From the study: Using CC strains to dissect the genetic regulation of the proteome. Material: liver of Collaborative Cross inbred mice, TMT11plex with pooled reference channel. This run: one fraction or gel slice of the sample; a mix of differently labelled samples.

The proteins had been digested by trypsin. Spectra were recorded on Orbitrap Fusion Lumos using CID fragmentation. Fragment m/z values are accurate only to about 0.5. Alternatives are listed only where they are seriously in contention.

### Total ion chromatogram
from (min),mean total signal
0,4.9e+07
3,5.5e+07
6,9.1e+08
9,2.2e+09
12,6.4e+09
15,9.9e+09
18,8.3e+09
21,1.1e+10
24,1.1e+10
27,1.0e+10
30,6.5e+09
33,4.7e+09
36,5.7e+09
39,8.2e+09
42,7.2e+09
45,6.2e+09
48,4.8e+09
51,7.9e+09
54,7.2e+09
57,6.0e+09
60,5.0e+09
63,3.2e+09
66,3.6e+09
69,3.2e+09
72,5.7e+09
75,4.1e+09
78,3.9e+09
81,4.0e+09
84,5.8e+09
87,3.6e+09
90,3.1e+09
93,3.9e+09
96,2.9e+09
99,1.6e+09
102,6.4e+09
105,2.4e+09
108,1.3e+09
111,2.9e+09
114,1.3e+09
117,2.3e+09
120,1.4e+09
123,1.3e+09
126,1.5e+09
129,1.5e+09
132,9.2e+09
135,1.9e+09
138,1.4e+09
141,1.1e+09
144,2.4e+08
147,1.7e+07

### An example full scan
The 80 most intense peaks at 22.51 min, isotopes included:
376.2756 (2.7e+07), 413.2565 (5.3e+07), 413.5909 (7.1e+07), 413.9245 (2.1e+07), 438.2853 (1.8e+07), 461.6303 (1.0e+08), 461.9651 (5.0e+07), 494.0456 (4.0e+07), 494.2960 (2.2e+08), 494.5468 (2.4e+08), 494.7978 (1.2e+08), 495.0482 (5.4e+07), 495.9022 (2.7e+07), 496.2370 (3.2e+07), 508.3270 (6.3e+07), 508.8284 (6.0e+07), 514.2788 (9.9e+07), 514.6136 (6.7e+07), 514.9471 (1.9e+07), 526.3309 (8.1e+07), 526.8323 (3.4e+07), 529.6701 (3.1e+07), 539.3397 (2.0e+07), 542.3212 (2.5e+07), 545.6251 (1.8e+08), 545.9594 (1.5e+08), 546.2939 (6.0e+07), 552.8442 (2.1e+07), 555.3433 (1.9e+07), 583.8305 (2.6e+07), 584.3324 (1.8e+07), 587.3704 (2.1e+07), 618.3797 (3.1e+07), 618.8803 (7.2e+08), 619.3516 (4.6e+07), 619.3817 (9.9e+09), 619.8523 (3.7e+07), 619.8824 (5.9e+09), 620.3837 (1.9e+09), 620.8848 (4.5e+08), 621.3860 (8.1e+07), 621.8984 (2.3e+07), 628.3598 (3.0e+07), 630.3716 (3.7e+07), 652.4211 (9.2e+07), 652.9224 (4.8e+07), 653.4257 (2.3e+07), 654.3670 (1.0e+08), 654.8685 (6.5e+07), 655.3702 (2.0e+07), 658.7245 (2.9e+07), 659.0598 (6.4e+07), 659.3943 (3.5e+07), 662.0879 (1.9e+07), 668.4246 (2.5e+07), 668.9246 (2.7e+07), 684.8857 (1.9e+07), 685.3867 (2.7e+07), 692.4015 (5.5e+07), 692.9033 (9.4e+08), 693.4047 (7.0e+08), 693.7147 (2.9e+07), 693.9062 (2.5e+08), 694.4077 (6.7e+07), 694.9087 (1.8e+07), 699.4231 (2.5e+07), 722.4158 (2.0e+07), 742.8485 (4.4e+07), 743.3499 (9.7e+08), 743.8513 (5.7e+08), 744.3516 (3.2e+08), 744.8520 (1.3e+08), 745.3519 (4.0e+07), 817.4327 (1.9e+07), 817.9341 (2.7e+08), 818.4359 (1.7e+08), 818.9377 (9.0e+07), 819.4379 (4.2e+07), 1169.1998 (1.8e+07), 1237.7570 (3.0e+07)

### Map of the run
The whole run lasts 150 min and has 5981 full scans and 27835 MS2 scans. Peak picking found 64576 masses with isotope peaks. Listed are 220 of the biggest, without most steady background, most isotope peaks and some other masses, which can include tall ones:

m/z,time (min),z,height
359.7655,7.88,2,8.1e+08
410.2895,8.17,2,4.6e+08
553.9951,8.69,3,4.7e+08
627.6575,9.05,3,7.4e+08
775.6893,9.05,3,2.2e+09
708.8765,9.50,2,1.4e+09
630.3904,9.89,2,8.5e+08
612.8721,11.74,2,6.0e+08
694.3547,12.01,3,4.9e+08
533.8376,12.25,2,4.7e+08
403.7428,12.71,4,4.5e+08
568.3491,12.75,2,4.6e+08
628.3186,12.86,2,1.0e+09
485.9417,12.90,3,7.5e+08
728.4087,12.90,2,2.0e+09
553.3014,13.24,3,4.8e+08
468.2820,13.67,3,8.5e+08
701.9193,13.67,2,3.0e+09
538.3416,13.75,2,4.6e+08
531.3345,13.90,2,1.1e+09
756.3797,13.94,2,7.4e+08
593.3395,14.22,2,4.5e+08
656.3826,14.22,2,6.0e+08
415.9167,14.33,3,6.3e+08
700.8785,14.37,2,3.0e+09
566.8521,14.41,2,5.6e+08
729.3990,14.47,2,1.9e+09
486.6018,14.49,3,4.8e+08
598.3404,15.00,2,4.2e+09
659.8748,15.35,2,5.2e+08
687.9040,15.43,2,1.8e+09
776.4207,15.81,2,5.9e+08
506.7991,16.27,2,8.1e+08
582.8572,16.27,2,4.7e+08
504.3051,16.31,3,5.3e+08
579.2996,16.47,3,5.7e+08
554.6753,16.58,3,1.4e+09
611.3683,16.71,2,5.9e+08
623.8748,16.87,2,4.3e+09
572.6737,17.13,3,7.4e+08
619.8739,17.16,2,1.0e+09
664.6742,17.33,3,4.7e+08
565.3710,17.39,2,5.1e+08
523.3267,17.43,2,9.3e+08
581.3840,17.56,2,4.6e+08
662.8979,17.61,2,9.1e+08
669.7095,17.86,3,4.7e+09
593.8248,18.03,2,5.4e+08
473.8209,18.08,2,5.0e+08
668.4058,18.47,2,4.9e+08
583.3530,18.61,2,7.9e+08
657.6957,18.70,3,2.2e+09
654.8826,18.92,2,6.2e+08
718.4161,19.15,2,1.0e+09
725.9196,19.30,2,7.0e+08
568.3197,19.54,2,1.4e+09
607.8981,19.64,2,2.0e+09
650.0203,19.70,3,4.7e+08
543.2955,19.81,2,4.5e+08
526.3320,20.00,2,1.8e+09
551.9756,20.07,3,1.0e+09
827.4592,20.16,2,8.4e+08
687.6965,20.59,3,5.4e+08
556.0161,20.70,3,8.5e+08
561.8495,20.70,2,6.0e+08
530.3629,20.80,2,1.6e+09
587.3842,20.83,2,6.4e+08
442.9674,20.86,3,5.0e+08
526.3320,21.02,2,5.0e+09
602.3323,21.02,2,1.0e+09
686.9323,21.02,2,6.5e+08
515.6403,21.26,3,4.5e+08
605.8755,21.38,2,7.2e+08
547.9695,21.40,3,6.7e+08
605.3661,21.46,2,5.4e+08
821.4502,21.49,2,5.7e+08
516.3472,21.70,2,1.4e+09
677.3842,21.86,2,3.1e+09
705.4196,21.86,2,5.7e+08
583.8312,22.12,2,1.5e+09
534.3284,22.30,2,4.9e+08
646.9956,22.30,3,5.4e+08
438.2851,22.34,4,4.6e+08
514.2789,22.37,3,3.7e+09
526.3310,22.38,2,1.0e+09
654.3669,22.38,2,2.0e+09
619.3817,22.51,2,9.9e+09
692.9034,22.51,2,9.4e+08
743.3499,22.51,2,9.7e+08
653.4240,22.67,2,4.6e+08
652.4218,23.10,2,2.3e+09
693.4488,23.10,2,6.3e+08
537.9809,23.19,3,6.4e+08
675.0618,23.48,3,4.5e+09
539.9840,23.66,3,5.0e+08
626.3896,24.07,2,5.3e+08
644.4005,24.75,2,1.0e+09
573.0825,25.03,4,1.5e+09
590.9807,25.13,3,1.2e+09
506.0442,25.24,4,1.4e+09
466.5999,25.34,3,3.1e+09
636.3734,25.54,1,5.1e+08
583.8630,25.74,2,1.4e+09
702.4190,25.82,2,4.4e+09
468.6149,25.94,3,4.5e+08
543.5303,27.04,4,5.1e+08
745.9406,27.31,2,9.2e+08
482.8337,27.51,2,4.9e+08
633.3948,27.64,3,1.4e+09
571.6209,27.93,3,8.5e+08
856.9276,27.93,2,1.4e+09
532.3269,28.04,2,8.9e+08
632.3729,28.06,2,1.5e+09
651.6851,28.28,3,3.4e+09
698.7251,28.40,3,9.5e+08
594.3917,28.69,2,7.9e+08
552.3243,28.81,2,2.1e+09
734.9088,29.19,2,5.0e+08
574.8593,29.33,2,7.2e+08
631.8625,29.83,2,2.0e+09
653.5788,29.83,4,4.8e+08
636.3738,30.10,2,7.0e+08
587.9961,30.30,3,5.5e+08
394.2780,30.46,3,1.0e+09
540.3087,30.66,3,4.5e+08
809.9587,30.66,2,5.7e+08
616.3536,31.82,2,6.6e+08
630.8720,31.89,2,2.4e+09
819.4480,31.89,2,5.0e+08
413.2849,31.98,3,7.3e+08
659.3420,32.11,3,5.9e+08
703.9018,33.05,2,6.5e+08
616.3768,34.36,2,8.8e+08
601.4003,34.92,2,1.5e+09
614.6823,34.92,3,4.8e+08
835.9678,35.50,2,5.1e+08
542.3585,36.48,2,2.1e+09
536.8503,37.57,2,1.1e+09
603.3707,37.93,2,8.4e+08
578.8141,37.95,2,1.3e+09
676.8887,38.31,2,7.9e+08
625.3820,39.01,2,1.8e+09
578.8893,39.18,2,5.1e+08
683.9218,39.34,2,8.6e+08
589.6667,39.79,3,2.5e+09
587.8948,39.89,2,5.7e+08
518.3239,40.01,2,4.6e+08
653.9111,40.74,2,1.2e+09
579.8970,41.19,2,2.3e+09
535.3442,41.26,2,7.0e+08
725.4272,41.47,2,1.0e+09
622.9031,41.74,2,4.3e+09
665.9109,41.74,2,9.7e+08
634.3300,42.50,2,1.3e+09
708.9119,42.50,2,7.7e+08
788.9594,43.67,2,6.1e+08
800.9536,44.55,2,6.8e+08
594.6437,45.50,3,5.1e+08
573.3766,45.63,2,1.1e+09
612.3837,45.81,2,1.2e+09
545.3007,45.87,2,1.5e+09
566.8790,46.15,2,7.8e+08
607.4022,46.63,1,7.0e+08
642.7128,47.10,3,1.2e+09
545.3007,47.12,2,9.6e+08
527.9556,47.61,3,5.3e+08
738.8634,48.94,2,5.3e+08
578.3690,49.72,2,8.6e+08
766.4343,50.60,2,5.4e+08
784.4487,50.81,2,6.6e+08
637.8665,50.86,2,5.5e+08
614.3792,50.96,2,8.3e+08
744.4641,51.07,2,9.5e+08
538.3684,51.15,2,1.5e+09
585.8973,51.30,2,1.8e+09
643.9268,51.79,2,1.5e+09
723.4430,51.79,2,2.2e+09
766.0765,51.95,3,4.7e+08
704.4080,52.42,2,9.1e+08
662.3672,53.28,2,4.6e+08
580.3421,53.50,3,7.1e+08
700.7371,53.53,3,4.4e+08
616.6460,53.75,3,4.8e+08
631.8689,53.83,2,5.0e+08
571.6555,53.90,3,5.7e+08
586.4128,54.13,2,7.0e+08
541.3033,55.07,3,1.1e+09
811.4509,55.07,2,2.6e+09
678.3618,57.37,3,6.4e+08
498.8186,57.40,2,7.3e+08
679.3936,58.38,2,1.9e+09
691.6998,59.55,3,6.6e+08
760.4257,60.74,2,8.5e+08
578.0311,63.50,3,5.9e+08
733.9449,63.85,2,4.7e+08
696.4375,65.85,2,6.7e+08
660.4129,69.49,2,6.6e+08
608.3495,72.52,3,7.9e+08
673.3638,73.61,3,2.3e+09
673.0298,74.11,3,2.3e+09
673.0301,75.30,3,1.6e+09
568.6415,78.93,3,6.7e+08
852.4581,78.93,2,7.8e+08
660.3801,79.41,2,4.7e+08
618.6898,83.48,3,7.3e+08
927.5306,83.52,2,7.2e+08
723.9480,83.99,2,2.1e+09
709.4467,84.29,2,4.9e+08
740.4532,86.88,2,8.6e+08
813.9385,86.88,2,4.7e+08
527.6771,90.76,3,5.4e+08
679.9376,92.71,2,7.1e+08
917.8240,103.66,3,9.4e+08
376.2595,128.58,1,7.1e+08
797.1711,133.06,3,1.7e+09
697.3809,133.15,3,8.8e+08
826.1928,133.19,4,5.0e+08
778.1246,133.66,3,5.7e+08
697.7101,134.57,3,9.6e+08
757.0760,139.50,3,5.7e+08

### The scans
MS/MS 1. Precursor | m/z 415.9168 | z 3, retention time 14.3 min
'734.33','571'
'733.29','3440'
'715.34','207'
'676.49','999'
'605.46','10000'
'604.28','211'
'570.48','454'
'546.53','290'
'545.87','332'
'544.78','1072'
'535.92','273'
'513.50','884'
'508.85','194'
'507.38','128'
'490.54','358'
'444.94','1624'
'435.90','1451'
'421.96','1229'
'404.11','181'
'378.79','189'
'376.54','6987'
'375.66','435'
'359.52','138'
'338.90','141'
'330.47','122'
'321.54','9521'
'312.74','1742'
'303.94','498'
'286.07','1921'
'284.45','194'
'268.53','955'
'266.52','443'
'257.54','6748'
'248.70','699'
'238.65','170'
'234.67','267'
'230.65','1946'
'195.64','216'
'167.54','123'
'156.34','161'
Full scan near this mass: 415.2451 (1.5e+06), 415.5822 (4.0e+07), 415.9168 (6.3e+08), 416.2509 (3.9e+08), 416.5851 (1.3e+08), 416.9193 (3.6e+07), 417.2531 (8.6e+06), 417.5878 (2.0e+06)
Peak assignments:
ion	m/z
y(1) +K[TMT6plex]	376.54
y(2) +H	513.50
y(2)++	257.54
y(3) +G	570.48
y(3)++	286.07
y(4)++ +A	321.54
b(2) +[TMT6plex]-FL	490.54
b(3) +D	605.46
b(4) +A	676.49
b(5) +G	733.29
b(5) isotope	734.33
Likeliest peptide: [TMT6plex]-FLDAGHK[TMT6plex]
Assignment confidence: very high
Lower-ranked matches: -

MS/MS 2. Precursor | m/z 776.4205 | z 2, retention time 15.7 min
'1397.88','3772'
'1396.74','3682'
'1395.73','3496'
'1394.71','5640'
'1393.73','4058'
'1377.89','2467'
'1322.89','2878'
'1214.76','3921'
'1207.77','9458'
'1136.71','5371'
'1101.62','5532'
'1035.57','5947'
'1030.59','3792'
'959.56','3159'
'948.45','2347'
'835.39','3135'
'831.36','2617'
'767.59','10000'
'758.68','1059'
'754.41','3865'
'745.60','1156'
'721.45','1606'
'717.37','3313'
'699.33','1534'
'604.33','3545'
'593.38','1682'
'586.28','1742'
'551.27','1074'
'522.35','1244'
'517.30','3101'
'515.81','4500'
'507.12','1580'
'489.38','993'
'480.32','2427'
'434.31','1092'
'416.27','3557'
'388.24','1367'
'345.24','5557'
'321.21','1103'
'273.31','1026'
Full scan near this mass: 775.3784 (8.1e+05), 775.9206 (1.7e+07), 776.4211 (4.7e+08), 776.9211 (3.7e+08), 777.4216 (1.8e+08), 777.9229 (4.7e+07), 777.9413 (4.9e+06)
Peak assignments:
ion	m/z
y(4)	522.35
y(5) +A	593.38
y(6) +Q	721.45
y(7) +N	835.39
y(8) +L	948.45
y(9) +S	1035.57
y(10) +T	1136.71
y(11) +A	1207.77
b(1) +[TMT6plex]-D	345.24
b(2) +A	416.27
b(3) +T	517.30
b(4) +S	604.33
b(5) +L	717.37
b(6) +N	831.36
b(7) +Q	959.56
b(8) +A	1030.59
b(9) +A	1101.62
b(10) +L	1214.76
b(11) +Y	1377.89
y(2)-NH3	321.21
y(3)-NH3	434.31
b(4)-H2O	586.28
b(5)-H2O	699.33
a(2)	388.24
a(3)	489.38
precursor-H2O++	767.59
Likeliest peptide: [TMT6plex]-DATSLNQAALYR
Assignment confidence: very high
Lower-ranked matches: -

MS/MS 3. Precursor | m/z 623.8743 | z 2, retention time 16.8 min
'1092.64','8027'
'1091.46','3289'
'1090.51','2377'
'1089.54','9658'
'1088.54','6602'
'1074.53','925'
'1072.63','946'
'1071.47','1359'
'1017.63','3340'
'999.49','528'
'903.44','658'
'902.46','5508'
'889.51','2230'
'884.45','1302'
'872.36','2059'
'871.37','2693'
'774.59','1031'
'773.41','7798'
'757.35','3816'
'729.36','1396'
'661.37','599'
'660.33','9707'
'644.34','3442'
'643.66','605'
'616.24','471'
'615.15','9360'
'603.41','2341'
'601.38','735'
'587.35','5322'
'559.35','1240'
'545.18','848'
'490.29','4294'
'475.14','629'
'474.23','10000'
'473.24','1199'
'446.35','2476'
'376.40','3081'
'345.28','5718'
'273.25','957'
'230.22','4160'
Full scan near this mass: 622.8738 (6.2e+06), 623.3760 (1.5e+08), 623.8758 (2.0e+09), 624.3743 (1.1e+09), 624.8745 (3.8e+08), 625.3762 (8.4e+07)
Peak assignments:
ion	m/z
y(1) +K[TMT6plex]	376.40
y(2) +N	490.29
y(3) +L	603.41
y(4) +G	660.33
y(5) +L	773.41
y(6) +E	902.46
b(1) +[TMT6plex]-D	345.28
b(2) +E	474.23
b(3) +L	587.35
b(4) +G	644.34
b(5) +L	757.35
b(6) +N	871.37
y(2)-NH3	473.24
y(6)-H2O	884.45
a(2)	446.35
a(3)	559.35
a(5)	729.36
precursor-H2O++	615.15
b(2) isotope	475.14
y(4) isotope	661.37
y(5) isotope	774.59
y(6) isotope	903.44
Likeliest peptide: [TMT6plex]-DELGLNK[TMT6plex]
Assignment confidence: very high
Lower-ranked matches: -

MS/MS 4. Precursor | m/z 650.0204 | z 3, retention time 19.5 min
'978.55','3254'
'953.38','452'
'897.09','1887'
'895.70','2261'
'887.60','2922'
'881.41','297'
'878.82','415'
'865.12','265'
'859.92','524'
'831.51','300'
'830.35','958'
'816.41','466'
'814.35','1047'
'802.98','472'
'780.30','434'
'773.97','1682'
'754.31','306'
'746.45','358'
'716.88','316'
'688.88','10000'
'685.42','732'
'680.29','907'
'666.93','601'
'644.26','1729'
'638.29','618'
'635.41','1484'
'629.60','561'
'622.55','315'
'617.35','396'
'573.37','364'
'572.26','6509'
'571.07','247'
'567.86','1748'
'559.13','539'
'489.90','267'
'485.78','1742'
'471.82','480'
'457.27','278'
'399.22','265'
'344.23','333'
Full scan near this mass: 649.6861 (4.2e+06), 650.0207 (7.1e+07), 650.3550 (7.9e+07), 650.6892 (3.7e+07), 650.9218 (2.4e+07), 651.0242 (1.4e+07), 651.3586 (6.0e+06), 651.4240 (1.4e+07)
Peak assignments:
ion	m/z
y(5)	617.35
y(6) +Y	780.30
y(7) +T	881.41
y(8) +P	978.55
y(8)++	489.90
y(9)++ +R	567.86
y(11)++ +IE	688.88
y(12)++ +D	746.45
y(13)++ +L	802.98
b(1) +[TMT6plex]-N	344.23
b(2) +L	457.27
b(3) +D	572.26
b(4) +I	685.42
b(5) +E	814.35
b(6)++ +R	485.78
b(10)++	716.88
b(11)++ +N	773.97
b(12)++ +L	830.35
b(13)++ +N	887.60
b(6)-NH3	953.38
y(11)-NH3++ or y(11)-H2O++	680.29
precursor-H2O+++	644.26
b(3) isotope	573.37
Likeliest peptide: [TMT6plex]-NLDIERPTYTNLNR
Assignment confidence: very high
Lower-ranked matches: -

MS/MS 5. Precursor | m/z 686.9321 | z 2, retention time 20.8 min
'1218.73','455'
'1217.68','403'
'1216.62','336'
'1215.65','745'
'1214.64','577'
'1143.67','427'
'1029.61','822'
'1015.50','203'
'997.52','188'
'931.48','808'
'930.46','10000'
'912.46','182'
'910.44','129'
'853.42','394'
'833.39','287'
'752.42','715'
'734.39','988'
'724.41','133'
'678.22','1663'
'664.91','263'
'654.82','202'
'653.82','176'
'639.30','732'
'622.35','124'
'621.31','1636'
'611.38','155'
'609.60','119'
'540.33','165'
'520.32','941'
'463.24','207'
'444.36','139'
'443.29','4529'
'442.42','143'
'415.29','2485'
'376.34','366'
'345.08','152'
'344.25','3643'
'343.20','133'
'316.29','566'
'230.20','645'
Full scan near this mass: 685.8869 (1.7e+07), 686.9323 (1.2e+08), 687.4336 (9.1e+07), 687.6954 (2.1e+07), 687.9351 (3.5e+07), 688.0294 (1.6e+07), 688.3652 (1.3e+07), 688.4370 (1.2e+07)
Peak assignments:
ion	m/z
y(1) +K[TMT6plex]	376.34
y(2) +S	463.24
y(3) +G	520.32
y(4) +T	621.31
y(5) +I	734.39
y(6) +V	833.39
y(7) +P	930.46
y(8) +V	1029.61
b(1) +[TMT6plex]-N	344.25
b(2) +V	443.29
b(4) +PV	639.30
b(5) +I	752.42
b(6) +T	853.42
b(7) +G	910.44
b(8) +S	997.52
a(1)	316.29
a(2)	415.29
b(2) isotope	444.36
y(7) isotope	931.48
Likeliest peptide: [TMT6plex]-NVPVITGSK[TMT6plex]
Assignment confidence: very high
Lower-ranked matches: -

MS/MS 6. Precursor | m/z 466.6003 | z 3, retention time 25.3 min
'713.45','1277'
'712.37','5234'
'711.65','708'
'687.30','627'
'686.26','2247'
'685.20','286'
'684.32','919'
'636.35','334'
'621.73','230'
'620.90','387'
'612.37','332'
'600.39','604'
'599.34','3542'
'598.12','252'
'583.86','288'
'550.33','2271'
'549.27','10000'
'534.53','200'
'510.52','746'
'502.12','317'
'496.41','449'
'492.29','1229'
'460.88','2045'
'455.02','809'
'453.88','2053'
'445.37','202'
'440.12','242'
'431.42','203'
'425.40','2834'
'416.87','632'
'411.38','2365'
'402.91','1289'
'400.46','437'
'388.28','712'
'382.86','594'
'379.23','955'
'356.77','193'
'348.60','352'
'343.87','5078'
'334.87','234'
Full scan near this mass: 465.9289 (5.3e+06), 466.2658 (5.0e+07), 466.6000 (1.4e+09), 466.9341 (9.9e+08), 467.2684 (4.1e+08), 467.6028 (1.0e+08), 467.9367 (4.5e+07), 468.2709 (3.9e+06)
Peak assignments:
ion	m/z
y(3) +FGR	379.23
y(4) +L	492.29
y(5) +G	549.27
y(6) +H	686.26
y(6)++	343.87
b(2) +[TMT6plex]-TG	388.28
b(4) +PN	599.34
b(5) +L	712.37
b(6)++ +H	425.40
b(7)++ +G	453.88
b(9)++ +LF	583.86
b(10)++ +G	612.37
precursor-H2O+++	460.88
y(5) isotope	550.33
b(4) isotope	600.39
y(6) isotope	687.30
b(5) isotope	713.45
Likeliest peptide: [TMT6plex]-TGPNLHGLFGR
Assignment confidence: very high
Lower-ranked matches: -

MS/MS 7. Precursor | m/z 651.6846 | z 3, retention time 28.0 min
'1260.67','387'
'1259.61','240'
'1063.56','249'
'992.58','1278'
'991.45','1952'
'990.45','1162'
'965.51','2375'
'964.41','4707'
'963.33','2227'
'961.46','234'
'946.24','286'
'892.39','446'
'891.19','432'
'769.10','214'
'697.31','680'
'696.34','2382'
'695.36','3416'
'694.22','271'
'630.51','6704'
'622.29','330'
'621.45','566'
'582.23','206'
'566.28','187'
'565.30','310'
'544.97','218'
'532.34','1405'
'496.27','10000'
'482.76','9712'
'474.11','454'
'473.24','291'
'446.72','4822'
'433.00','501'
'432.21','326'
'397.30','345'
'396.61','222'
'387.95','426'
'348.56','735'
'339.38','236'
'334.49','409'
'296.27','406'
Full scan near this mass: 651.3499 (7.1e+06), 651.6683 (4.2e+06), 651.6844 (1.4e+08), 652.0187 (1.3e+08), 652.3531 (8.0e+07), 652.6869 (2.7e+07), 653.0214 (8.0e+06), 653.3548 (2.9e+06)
Peak assignments:
ion	m/z
y(4)	565.30
y(5) +E	694.22
y(8) +PTA	963.33
b(4)	582.23
b(5) +I	695.36
b(6)++ +P	396.61
b(7)++ +V	446.72
b(8) +V	990.45
b(8)++	496.27
b(11) +PTA	1259.61
b(11)++	630.51
y(8)-H2O++	473.24
Likeliest peptide: [TMT6plex]-HGGTIPVVPTAEFQDR
Assignment confidence: high
Lower-ranked matches: -

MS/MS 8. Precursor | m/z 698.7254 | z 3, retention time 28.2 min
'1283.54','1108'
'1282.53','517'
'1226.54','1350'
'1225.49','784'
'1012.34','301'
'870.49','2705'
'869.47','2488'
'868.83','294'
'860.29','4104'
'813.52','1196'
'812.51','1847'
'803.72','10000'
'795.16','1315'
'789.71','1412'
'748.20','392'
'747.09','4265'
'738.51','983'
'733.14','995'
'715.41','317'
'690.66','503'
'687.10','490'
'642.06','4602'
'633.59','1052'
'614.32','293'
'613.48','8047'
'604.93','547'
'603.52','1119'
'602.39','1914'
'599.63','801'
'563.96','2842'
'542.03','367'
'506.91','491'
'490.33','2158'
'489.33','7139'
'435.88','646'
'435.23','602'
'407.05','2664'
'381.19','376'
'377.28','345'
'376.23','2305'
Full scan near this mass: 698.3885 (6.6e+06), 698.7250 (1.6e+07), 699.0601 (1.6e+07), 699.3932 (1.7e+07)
Peak assignments:
ion	m/z
y(1) +K[TMT6plex]	376.23
y(2) +I	489.33
y(3) +I	602.39
y(4) +L	715.41
y(5) +P	812.51
y(5)++	407.05
y(6) +G	869.47
y(6)++	435.23
y(8)++ +NV	542.03
y(9)++ +D	599.63
b(7)	1012.34
b(7)++	506.91
b(8)++ +N	563.96
b(9) +V	1225.49
b(9)++	613.48
b(10) +G	1282.53
b(10)++	642.06
b(12)++ +PL	747.09
b(13)++ +I	803.72
b(14)++ +I	860.29
y(1) isotope	377.28
y(2) isotope	490.33
y(5) isotope	813.52
Likeliest peptide: [TMT6plex]-HNEETGDNVGPLIIK[TMT6plex]
Assignment confidence: very high
Lower-ranked matches: -

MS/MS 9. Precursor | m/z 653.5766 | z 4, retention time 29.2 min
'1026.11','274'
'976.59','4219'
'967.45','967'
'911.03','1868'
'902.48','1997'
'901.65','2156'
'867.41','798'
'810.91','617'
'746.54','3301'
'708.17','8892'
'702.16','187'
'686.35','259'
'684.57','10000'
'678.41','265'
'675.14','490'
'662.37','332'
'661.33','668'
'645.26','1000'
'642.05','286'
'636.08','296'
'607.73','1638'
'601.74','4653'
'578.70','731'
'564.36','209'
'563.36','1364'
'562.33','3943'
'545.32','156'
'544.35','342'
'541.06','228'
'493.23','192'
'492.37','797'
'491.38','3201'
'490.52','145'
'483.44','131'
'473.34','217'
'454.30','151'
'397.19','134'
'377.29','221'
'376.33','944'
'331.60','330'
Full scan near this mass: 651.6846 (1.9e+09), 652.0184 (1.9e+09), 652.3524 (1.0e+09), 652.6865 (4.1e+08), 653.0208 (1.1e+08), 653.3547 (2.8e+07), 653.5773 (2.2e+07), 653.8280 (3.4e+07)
Peak assignments:
ion	m/z
y(1) +K[TMT6plex]	376.33
y(2) +D	491.38
y(3) +A	562.33
y(4) +V	661.33
b(13)+++	607.73
b(16)+++ +MVA	708.17
y(2)-H2O	473.34
y(3)-H2O	544.35
b(13)-H2O++	901.65
y(2) isotope	492.37
y(3)-H2O isotope	545.32
y(3) isotope	563.36
y(4) isotope	662.37
Likeliest peptide: [TMT6plex]-FHTVRDEEC[Carbamidomethyl]SELSMVADK[TMT6plex]
Assignment confidence: very high
Lower-ranked matches: -

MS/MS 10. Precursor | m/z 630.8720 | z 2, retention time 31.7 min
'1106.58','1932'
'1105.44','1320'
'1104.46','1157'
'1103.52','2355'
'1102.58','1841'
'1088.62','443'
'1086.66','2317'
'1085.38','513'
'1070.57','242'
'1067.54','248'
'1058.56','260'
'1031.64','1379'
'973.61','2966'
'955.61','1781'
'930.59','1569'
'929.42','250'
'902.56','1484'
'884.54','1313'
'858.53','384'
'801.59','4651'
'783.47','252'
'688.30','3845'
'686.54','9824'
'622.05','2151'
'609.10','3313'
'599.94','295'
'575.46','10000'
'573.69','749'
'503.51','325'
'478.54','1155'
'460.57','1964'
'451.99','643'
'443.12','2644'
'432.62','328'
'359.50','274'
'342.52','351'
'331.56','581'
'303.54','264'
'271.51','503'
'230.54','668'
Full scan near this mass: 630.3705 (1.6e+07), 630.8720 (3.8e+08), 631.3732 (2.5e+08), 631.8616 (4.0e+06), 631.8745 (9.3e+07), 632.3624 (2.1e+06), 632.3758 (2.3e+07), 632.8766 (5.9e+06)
Peak assignments:
ion	m/z
y(3) +AIR	359.50
y(6) +IIT	686.54
y(7) +D	801.59
y(8) +E	930.59
b(1) +[TMT6plex]-T	331.56
b(3) +ED	575.46
b(4) +I	688.30
b(6) +IT	902.56
b(7) +A	973.61
b(8) +I	1086.66
b(6)-H2O	884.54
b(7)-H2O	955.61
y(4) or b(2)	460.57
precursor-H2O++	622.05
Likeliest peptide: [TMT6plex]-TEDIITAIR
Assignment confidence: very high
Lower-ranked matches: -

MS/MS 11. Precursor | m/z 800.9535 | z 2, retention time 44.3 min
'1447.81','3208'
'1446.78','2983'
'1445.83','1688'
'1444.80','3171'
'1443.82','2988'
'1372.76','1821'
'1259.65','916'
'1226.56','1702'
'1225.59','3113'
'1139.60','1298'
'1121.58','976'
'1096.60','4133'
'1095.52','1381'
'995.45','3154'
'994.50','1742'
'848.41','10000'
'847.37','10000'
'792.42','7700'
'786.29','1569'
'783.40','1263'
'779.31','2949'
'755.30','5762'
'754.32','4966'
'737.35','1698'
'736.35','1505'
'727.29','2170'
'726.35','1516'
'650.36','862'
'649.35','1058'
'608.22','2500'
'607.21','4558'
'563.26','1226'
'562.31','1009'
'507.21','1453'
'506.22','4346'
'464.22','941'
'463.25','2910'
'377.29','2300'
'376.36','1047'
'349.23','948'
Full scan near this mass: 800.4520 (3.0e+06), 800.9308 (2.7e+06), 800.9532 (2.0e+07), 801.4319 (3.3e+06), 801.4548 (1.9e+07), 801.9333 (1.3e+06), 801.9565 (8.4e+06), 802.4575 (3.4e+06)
Peak assignments:
ion	m/z
y(1) +K[TMT6plex]	376.36
y(2) +S	463.25
y(3) +V	562.31
y(4) +S	649.35
y(6) +PT	847.37
y(7) +F	994.50
y(8) +T	1095.52
b(1) +[TMT6plex]-F	377.29
b(2) +E	506.22
b(3) +T	607.21
b(4) +F	754.32
b(9)	1225.59
b(4)-H2O	736.35
b(4)-NH3	737.35
a(1)	349.23
a(4)	726.35
y(2) isotope	464.22
b(2) isotope	507.21
b(9) isotope	1226.56
Likeliest peptide: [TMT6plex]-FETFPTSVSK[TMT6plex]
Assignment confidence: very high
Lower-ranked matches: -

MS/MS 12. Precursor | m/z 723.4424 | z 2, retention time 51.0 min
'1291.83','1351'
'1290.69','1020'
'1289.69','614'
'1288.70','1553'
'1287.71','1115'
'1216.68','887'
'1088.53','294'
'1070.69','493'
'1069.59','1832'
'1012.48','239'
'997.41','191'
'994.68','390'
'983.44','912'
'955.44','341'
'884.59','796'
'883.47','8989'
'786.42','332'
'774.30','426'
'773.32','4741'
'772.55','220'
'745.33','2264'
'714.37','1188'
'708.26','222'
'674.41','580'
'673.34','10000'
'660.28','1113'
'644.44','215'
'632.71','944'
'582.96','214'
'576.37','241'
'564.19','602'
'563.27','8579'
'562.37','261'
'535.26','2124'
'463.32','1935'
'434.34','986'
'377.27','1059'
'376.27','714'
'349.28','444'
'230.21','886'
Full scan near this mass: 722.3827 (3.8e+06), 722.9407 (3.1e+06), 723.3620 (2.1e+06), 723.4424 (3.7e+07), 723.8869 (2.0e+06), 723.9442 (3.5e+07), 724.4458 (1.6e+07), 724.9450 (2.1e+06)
Peak assignments:
ion	m/z
y(1) +K[TMT6plex]	376.27
y(2) +S	463.32
y(3) +I	576.37
y(4) +P	673.34
y(5) +I	786.42
y(6) +P	883.47
y(7) +E	1012.48
y(8) +G	1069.59
b(1) +[TMT6plex]-F	377.27
b(2) +G	434.34
b(3) +E	563.27
b(4) +P	660.28
b(5) +I	773.32
b(7) +PI	983.44
y(7)-H2O	994.68
a(1)	349.28
a(3)	535.26
a(5)	745.33
a(7)	955.44
precursor-H2O++	714.37
b(3) isotope	564.19
y(4) isotope	674.41
b(5) isotope	774.30
y(6) isotope	884.59
Likeliest peptide: [TMT6plex]-FGEPIPISK[TMT6plex]
Assignment confidence: very high
Lower-ranked matches: -

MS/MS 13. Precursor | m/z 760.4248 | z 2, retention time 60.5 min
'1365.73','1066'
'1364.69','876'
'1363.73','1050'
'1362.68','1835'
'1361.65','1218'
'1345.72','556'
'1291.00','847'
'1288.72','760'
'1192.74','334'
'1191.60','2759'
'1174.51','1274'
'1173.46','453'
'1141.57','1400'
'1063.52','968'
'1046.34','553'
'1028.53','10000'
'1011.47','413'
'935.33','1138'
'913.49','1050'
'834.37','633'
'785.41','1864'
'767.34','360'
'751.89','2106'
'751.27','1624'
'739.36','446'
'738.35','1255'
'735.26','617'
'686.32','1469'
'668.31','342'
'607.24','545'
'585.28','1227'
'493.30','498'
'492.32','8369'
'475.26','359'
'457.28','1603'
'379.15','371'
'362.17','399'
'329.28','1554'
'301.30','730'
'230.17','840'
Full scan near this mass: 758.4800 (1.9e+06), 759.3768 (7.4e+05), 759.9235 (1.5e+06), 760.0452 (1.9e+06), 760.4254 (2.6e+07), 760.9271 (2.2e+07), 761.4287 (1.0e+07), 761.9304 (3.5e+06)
Peak assignments:
ion	m/z
y(3) +FGR	379.15
y(4) +L	492.32
y(5) +D	607.24
y(6) +Q	735.26
y(7) +V	834.37
y(8) +T	935.33
y(9) +Q	1063.52
y(10) +Q	1191.60
b(1) +[TMT6plex]-V	329.28
b(2) +Q	457.28
b(3) +Q	585.28
b(4) +T	686.32
b(5) +V	785.41
b(6) +Q	913.49
b(7) +D	1028.53
b(8) +L	1141.57
b(9) +F	1288.72
b(10) +G	1345.72
y(3)-NH3	362.17
y(4)-NH3	475.26
y(9)-NH3	1046.34
y(10)-H2O	1173.46
y(10)-NH3	1174.51
b(4)-H2O	668.31
b(5)-H2O	767.34
b(7)-NH3	1011.47
a(1)	301.30
precursor-H2O++	751.27
y(4) isotope	493.30
y(10) isotope	1192.74
Likeliest peptide: [TMT6plex]-VQQTVQDLFGR
Assignment confidence: very high
Lower-ranked matches: -

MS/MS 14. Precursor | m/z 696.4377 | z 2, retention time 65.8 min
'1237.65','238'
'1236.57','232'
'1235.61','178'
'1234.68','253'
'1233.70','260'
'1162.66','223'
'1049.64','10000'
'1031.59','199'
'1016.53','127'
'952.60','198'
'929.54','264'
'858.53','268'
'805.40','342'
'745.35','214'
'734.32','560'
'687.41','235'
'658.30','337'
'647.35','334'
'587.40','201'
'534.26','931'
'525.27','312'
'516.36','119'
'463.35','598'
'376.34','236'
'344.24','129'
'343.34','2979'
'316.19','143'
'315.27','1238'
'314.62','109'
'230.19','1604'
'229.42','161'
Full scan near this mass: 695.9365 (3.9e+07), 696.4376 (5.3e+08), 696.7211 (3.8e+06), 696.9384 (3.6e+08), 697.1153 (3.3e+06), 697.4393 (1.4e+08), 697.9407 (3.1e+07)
Peak assignments:
ion	m/z
y(1) +K[TMT6plex]	376.34
y(2) +S	463.35
y(3) +A	534.26
y(4) +I	647.35
y(5) +S	734.32
y(6) +A	805.40
y(8) +PF	1049.64
y(8)++	525.27
b(1) +[TMT6plex]-I	343.34
b(3) +PF	587.40
b(4) +A	658.30
b(5) +S	745.35
b(6) +I	858.53
b(7) +A	929.54
b(8) +S	1016.53
y(3)-H2O	516.36
y(8)-H2O	1031.59
a(1)	315.27
precursor-H2O++	687.41
Likeliest peptide: [TMT6plex]-IPFASIASK[TMT6plex]
Assignment confidence: very high
Lower-ranked matches: -

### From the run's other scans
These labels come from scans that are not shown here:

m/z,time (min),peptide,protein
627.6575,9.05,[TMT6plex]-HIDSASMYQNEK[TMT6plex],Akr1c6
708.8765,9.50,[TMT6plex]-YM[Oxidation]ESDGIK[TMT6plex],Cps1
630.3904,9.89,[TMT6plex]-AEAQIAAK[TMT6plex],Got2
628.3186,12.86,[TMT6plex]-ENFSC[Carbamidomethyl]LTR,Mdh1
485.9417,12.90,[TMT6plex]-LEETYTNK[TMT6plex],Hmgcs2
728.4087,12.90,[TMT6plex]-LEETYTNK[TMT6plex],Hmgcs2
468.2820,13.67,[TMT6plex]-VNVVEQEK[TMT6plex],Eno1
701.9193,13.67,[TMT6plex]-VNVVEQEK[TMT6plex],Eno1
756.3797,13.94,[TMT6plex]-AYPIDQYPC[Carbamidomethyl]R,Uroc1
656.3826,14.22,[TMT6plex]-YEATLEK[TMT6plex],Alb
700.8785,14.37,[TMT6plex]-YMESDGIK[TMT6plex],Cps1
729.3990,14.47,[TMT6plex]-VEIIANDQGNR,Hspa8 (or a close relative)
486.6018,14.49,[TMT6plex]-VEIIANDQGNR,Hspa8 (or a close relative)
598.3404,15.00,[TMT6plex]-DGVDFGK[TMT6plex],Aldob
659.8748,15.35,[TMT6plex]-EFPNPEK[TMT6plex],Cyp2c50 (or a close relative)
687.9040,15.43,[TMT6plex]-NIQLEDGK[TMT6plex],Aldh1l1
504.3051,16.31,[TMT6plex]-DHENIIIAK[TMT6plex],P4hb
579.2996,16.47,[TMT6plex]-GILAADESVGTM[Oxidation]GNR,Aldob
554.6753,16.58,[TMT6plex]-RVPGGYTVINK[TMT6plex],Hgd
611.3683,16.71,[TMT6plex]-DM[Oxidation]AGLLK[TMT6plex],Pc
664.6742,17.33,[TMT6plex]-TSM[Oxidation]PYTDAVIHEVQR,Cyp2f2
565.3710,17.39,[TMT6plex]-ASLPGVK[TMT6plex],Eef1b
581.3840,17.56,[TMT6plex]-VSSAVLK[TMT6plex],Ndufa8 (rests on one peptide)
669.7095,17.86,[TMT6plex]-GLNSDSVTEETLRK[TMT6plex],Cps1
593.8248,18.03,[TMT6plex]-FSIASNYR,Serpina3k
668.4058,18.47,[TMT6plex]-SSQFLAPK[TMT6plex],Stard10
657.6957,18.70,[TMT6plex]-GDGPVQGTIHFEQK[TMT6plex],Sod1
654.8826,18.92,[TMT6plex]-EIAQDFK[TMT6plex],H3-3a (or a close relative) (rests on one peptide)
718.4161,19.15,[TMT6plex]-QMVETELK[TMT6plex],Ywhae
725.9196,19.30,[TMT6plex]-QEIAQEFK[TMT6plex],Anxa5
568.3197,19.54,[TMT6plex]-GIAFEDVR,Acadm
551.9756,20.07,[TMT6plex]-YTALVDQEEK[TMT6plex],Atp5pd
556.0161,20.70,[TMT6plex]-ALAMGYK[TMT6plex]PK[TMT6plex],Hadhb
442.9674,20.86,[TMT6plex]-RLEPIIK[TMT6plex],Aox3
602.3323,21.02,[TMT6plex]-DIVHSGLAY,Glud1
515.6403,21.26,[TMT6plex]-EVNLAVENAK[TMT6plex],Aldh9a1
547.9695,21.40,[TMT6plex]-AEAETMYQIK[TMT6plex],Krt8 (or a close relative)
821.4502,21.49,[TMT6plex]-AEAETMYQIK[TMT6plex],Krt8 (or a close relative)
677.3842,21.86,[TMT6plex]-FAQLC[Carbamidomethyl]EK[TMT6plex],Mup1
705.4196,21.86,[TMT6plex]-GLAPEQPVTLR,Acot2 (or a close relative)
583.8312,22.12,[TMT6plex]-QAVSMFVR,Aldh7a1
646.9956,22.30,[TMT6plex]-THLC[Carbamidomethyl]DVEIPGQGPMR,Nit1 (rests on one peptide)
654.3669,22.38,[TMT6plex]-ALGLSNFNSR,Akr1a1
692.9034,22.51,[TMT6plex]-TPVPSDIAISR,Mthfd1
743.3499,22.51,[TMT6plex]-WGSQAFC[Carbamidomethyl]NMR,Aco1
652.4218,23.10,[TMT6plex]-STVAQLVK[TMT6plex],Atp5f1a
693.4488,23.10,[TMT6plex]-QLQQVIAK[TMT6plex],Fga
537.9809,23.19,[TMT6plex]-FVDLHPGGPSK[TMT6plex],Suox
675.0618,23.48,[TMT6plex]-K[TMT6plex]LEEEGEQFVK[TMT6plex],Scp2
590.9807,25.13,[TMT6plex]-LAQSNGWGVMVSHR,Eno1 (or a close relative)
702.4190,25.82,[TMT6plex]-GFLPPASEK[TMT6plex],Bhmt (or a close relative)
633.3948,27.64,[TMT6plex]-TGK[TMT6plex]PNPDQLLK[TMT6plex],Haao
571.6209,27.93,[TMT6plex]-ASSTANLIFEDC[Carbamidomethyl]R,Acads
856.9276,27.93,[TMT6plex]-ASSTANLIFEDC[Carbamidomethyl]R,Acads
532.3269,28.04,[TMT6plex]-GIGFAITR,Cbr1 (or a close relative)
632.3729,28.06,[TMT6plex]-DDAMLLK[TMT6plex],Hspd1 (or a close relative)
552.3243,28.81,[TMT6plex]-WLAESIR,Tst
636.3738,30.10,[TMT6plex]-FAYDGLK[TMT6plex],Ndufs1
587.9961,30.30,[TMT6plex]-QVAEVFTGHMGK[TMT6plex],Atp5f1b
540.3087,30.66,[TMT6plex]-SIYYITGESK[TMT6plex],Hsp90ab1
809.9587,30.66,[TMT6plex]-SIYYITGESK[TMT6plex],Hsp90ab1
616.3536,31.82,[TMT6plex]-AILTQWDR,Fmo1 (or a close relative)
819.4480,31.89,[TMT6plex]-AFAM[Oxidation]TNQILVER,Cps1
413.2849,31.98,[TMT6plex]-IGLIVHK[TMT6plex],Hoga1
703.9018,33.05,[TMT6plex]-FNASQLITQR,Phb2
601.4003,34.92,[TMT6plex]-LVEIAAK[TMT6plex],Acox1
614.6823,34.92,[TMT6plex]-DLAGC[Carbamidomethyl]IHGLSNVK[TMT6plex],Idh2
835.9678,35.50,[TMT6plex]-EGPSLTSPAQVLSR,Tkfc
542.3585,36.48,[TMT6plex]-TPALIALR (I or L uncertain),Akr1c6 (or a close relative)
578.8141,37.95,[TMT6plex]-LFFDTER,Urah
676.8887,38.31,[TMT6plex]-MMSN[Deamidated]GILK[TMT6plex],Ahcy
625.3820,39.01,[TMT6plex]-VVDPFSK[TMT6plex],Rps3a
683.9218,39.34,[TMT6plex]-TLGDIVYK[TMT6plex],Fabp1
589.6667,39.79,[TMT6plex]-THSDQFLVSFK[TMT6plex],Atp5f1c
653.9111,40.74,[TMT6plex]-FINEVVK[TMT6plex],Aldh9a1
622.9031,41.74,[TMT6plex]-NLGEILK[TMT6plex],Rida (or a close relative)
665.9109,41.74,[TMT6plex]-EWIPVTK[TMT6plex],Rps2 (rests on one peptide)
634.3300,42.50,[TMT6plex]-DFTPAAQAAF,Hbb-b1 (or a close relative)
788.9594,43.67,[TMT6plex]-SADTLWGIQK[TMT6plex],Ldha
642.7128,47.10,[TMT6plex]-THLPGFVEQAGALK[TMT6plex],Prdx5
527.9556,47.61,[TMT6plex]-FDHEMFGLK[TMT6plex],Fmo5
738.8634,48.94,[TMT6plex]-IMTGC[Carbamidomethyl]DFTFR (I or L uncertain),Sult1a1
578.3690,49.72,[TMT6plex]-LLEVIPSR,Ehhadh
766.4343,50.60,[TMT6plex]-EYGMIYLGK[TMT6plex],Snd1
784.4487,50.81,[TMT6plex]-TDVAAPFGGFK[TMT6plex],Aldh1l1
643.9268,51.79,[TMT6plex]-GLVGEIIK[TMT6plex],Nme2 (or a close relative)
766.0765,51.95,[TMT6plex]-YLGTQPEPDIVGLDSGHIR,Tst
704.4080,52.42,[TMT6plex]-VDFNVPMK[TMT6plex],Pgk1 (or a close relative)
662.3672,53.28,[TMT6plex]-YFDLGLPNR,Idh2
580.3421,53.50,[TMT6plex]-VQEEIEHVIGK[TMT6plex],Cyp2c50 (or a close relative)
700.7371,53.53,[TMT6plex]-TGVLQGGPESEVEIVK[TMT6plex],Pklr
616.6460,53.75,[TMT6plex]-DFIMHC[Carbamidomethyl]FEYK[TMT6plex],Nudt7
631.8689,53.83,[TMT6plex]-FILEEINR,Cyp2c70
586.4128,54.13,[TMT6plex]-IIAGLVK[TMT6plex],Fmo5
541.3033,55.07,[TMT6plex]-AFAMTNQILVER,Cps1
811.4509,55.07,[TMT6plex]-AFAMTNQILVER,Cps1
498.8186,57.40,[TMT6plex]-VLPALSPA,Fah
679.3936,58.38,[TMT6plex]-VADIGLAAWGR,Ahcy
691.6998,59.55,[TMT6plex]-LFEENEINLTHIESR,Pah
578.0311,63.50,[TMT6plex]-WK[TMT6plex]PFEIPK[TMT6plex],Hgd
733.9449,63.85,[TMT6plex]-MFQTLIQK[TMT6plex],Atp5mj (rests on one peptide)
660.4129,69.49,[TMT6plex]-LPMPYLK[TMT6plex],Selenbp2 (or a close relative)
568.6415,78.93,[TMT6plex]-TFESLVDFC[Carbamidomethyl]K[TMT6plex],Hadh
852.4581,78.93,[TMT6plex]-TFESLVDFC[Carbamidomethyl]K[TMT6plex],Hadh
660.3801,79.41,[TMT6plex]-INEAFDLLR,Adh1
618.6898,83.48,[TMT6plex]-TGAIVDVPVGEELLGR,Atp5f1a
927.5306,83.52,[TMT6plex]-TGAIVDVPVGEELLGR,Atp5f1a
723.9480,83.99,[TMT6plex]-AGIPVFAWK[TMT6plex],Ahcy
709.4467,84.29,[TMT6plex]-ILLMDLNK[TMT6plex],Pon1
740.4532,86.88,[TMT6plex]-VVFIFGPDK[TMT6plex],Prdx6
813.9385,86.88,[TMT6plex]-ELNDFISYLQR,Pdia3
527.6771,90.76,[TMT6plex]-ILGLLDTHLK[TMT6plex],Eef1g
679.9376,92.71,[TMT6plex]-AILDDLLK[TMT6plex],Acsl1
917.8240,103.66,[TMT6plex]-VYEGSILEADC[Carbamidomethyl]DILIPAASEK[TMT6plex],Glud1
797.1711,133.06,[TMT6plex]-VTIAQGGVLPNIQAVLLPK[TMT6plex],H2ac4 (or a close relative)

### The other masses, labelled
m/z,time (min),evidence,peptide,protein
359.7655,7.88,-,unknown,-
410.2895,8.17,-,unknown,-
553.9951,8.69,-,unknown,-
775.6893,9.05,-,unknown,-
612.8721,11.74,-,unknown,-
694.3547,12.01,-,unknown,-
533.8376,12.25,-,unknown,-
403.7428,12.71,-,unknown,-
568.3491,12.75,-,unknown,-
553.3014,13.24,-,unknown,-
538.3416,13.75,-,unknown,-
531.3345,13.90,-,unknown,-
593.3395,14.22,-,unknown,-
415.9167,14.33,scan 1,[TMT6plex]-FLDAGHK[TMT6plex],Pdia3
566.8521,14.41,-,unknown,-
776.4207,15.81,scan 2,[TMT6plex]-DATSLNQAALYR,Hsd17b4
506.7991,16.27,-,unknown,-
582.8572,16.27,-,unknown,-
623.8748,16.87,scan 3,[TMT6plex]-DELGLNK[TMT6plex],Cps1
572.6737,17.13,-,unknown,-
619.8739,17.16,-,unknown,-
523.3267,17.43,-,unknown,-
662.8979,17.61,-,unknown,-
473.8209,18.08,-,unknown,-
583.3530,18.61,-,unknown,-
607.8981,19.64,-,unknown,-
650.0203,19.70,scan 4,[TMT6plex]-NLDIERPTYTNLNR,Tuba1a (or a close relative)
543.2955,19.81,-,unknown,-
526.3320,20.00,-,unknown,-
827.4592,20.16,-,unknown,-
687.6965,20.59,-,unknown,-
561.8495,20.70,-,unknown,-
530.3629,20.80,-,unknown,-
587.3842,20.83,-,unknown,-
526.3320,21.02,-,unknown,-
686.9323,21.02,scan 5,[TMT6plex]-NVPVITGSK[TMT6plex],Phb1
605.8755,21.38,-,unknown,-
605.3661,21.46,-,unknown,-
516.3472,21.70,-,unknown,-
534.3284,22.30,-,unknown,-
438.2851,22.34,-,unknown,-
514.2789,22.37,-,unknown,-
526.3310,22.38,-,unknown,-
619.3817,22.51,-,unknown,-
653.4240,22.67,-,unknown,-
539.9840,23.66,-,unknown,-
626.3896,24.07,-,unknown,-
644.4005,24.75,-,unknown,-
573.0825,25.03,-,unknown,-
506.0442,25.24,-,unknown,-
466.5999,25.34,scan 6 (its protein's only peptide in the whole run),[TMT6plex]-TGPNLHGLFGR,Cycs (rests on one peptide)
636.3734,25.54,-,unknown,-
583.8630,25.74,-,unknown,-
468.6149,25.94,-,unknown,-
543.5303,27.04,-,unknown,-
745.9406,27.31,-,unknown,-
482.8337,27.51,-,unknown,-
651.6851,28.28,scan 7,[TMT6plex]-HGGTIPVVPTAEFQDR,Glud1
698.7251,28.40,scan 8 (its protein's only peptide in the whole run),[TMT6plex]-HNEETGDNVGPLIIK[TMT6plex],Cisd1 (rests on one peptide)
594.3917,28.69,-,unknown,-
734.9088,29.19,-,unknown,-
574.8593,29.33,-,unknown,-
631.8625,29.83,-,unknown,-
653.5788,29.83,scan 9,[TMT6plex]-FHTVRDEEC[Carbamidomethyl]SELSMVADK[TMT6plex],Mup1 (or a close relative)
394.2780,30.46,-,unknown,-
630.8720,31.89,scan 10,[TMT6plex]-TEDIITAIR,Hpd
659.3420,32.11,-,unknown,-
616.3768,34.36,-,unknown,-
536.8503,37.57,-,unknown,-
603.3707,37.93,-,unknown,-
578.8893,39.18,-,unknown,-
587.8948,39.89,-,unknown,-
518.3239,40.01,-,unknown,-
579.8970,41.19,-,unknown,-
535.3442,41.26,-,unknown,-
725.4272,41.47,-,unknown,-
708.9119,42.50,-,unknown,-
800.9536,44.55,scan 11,[TMT6plex]-FETFPTSVSK[TMT6plex],Ugt2b17
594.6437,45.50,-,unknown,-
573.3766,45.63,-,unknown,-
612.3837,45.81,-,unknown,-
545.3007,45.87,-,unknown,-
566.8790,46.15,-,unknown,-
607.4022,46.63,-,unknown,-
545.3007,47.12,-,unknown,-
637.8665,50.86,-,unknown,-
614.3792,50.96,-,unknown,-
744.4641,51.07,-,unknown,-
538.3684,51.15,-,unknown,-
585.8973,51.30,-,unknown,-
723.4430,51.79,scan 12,[TMT6plex]-FGEPIPISK[TMT6plex],Fah
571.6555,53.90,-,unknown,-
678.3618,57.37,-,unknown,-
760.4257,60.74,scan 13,[TMT6plex]-VQQTVQDLFGR,Hspa9
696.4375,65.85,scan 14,[TMT6plex]-IPFASIASK[TMT6plex],Agl
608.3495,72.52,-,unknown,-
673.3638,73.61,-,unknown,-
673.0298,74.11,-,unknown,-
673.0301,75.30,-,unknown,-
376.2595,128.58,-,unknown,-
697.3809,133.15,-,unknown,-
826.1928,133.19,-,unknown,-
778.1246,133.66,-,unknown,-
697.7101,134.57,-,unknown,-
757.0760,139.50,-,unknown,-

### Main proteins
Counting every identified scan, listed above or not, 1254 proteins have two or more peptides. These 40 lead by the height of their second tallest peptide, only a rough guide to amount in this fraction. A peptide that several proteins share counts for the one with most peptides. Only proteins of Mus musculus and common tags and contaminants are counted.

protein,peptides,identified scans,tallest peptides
"Carbamoyl-phosphate synthase [ammonia], mitochondrial (Cps1, Q8C196)",49,146,4.7e+09 4.3e+09 3.0e+09
"Adenosylhomocysteinase (Ahcy, P50247)",11,35,2.1e+09 1.9e+09 7.9e+08
"Alpha-enolase (Eno1, P17182)",9,13,3.0e+09 1.2e+09 2.8e+07
"Glutamate dehydrogenase 1, mitochondrial (Glud1, P26443)",18,75,3.4e+09 1.0e+09 9.4e+08
"Estradiol 17 beta-dehydrogenase 5 (Akr1c6, P70694)",9,29,2.1e+09 7.4e+08 3.5e+08
"Fumarylacetoacetase (Fah, P35505)",7,13,2.2e+09 7.3e+08 5.8e+06
"ATP synthase F(1) complex subunit alpha, mitochondrial (Atp5f1a, Q03265)",9,17,2.3e+09 7.2e+08 3.9e+08
"Cytosolic 10-formyltetrahydrofolate dehydrogenase (Aldh1l1, Q8R0Y6)",14,16,1.8e+09 6.6e+08 5.0e+07
"Homogentisate 1,2-dioxygenase (Hgd, O09173)",7,9,1.4e+09 5.9e+08 3.9e+07
"Fructose-bisphosphate aldolase B (Aldob, Q91Y97)",17,34,4.2e+09 5.7e+08 1.4e+08
"Aldehyde dehydrogenase, mitochondrial (Aldh2, P47738)",13,18,1.1e+09 5.6e+08 8.8e+07
"Flavin-containing monooxygenase 5 (Fmo5, P97872)",6,12,7.0e+08 5.3e+08 5.2e+07
"Cytochrome P450 2C50 (Cyp2c50, Q91X77)",8,13,7.1e+08 5.2e+08 1.3e+08
"Major urinary protein 1 (Mup1, P11588)",11,16,3.1e+09 4.8e+08 1.1e+08
"Thiosulfate sulfurtransferase (Tst, P52196)",4,7,2.1e+09 4.7e+08 5.9e+07
"Protein disulfide-isomerase A3 (Pdia3, P27773)",4,6,6.3e+08 4.7e+08 1.6e+06
"ATP synthase F(1) complex catalytic subunit beta, mitochondrial (Atp5f1b, P56480)",13,24,5.5e+08 4.6e+08 2.5e+08
"Isocitrate dehydrogenase [NADP], mitochondrial (Idh2, P54071)",3,4,4.8e+08 4.6e+08 1.7e+08
"4-trimethylaminobutyraldehyde dehydrogenase (Aldh9a1, Q9JLJ2)",11,13,1.2e+09 4.5e+08 1.3e+07
"Betaine--homocysteine S-methyltransferase 1 (Bhmt, O35490)",16,49,4.4e+09 4.2e+08 3.1e+08
"Urocanate hydratase (Uroc1, Q8VC12)",8,43,7.4e+08 3.9e+08 7.8e+07
"Dihydrolipoyl dehydrogenase, mitochondrial (Dld, O08749)",5,8,3.9e+08 3.9e+08 2.8e+06
"Glutathione peroxidase 1 (Gpx1, P11352)",11,21,6.6e+08 3.7e+08 1.2e+08
"4-hydroxyphenylpyruvate dioxygenase (Hpd, P49429)",5,8,2.4e+09 3.5e+08 1.3e+07
"Pyruvate carboxylase, mitochondrial (Pc, Q05920)",6,7,5.9e+08 3.5e+08 4.3e+07
"Glycogen phosphorylase, liver form (Pygl, Q9ET01)",18,43,3.7e+08 3.4e+08 9.2e+07
"Heat shock cognate 71 kDa protein (Hspa8, P63017)",12,18,1.9e+09 3.1e+08 1.2e+08
"Stress-70 protein, mitochondrial (Hspa9, P38647)",5,9,8.5e+08 3.1e+08 1.7e+07
"Short-chain specific acyl-CoA dehydrogenase, mitochondrial (Acads, Q07417)",6,10,8.5e+08 3.0e+08 1.1e+08
"Dihydropteridine reductase (Qdpr, Q8BVI4)",4,22,4.0e+08 2.8e+08 9.4e+06
"Cytochrome P450 2F2 (Cyp2f2, P33267)",4,7,4.7e+08 2.8e+08 2.7e+07
"Aldo-keto reductase family 1 member A1 (Akr1a1, Q9JII6)",4,5,2.0e+09 2.8e+08 1.5e+07
"Peroxisomal coenzyme A diphosphatase NUDT7 (Nudt7, Q99P30)",3,7,4.8e+08 2.7e+08 2.0e+08
"Very long-chain specific acyl-CoA dehydrogenase, mitochondrial (Acadvl, P50544)",8,21,3.5e+08 2.6e+08 1.8e+07
"Microsomal glutathione S-transferase 1 (Mgst1, Q91VS7)",3,17,2.6e+08 2.6e+08 3.6e+06
"Glutathione S-transferase P 1 (Gstp1, P19157)",6,15,2.6e+08 2.6e+08 1.0e+07
"Microsomal triglyceride transfer protein large subunit (Mttp, O08601)",8,12,3.9e+08 2.6e+08 4.3e+07
"3-hydroxyanthranilate 3,4-dioxygenase (Haao, Q78JT3)",6,9,1.4e+09 2.6e+08 2.3e+07
"60 kDa heat shock protein, mitochondrial (Hspd1, P63038)",14,19,1.5e+09 2.5e+08 3.1e+07
"Cytoplasmic aconitate hydratase (Aco1, P28271)",9,16,9.7e+08 2.5e+08 1.9e+08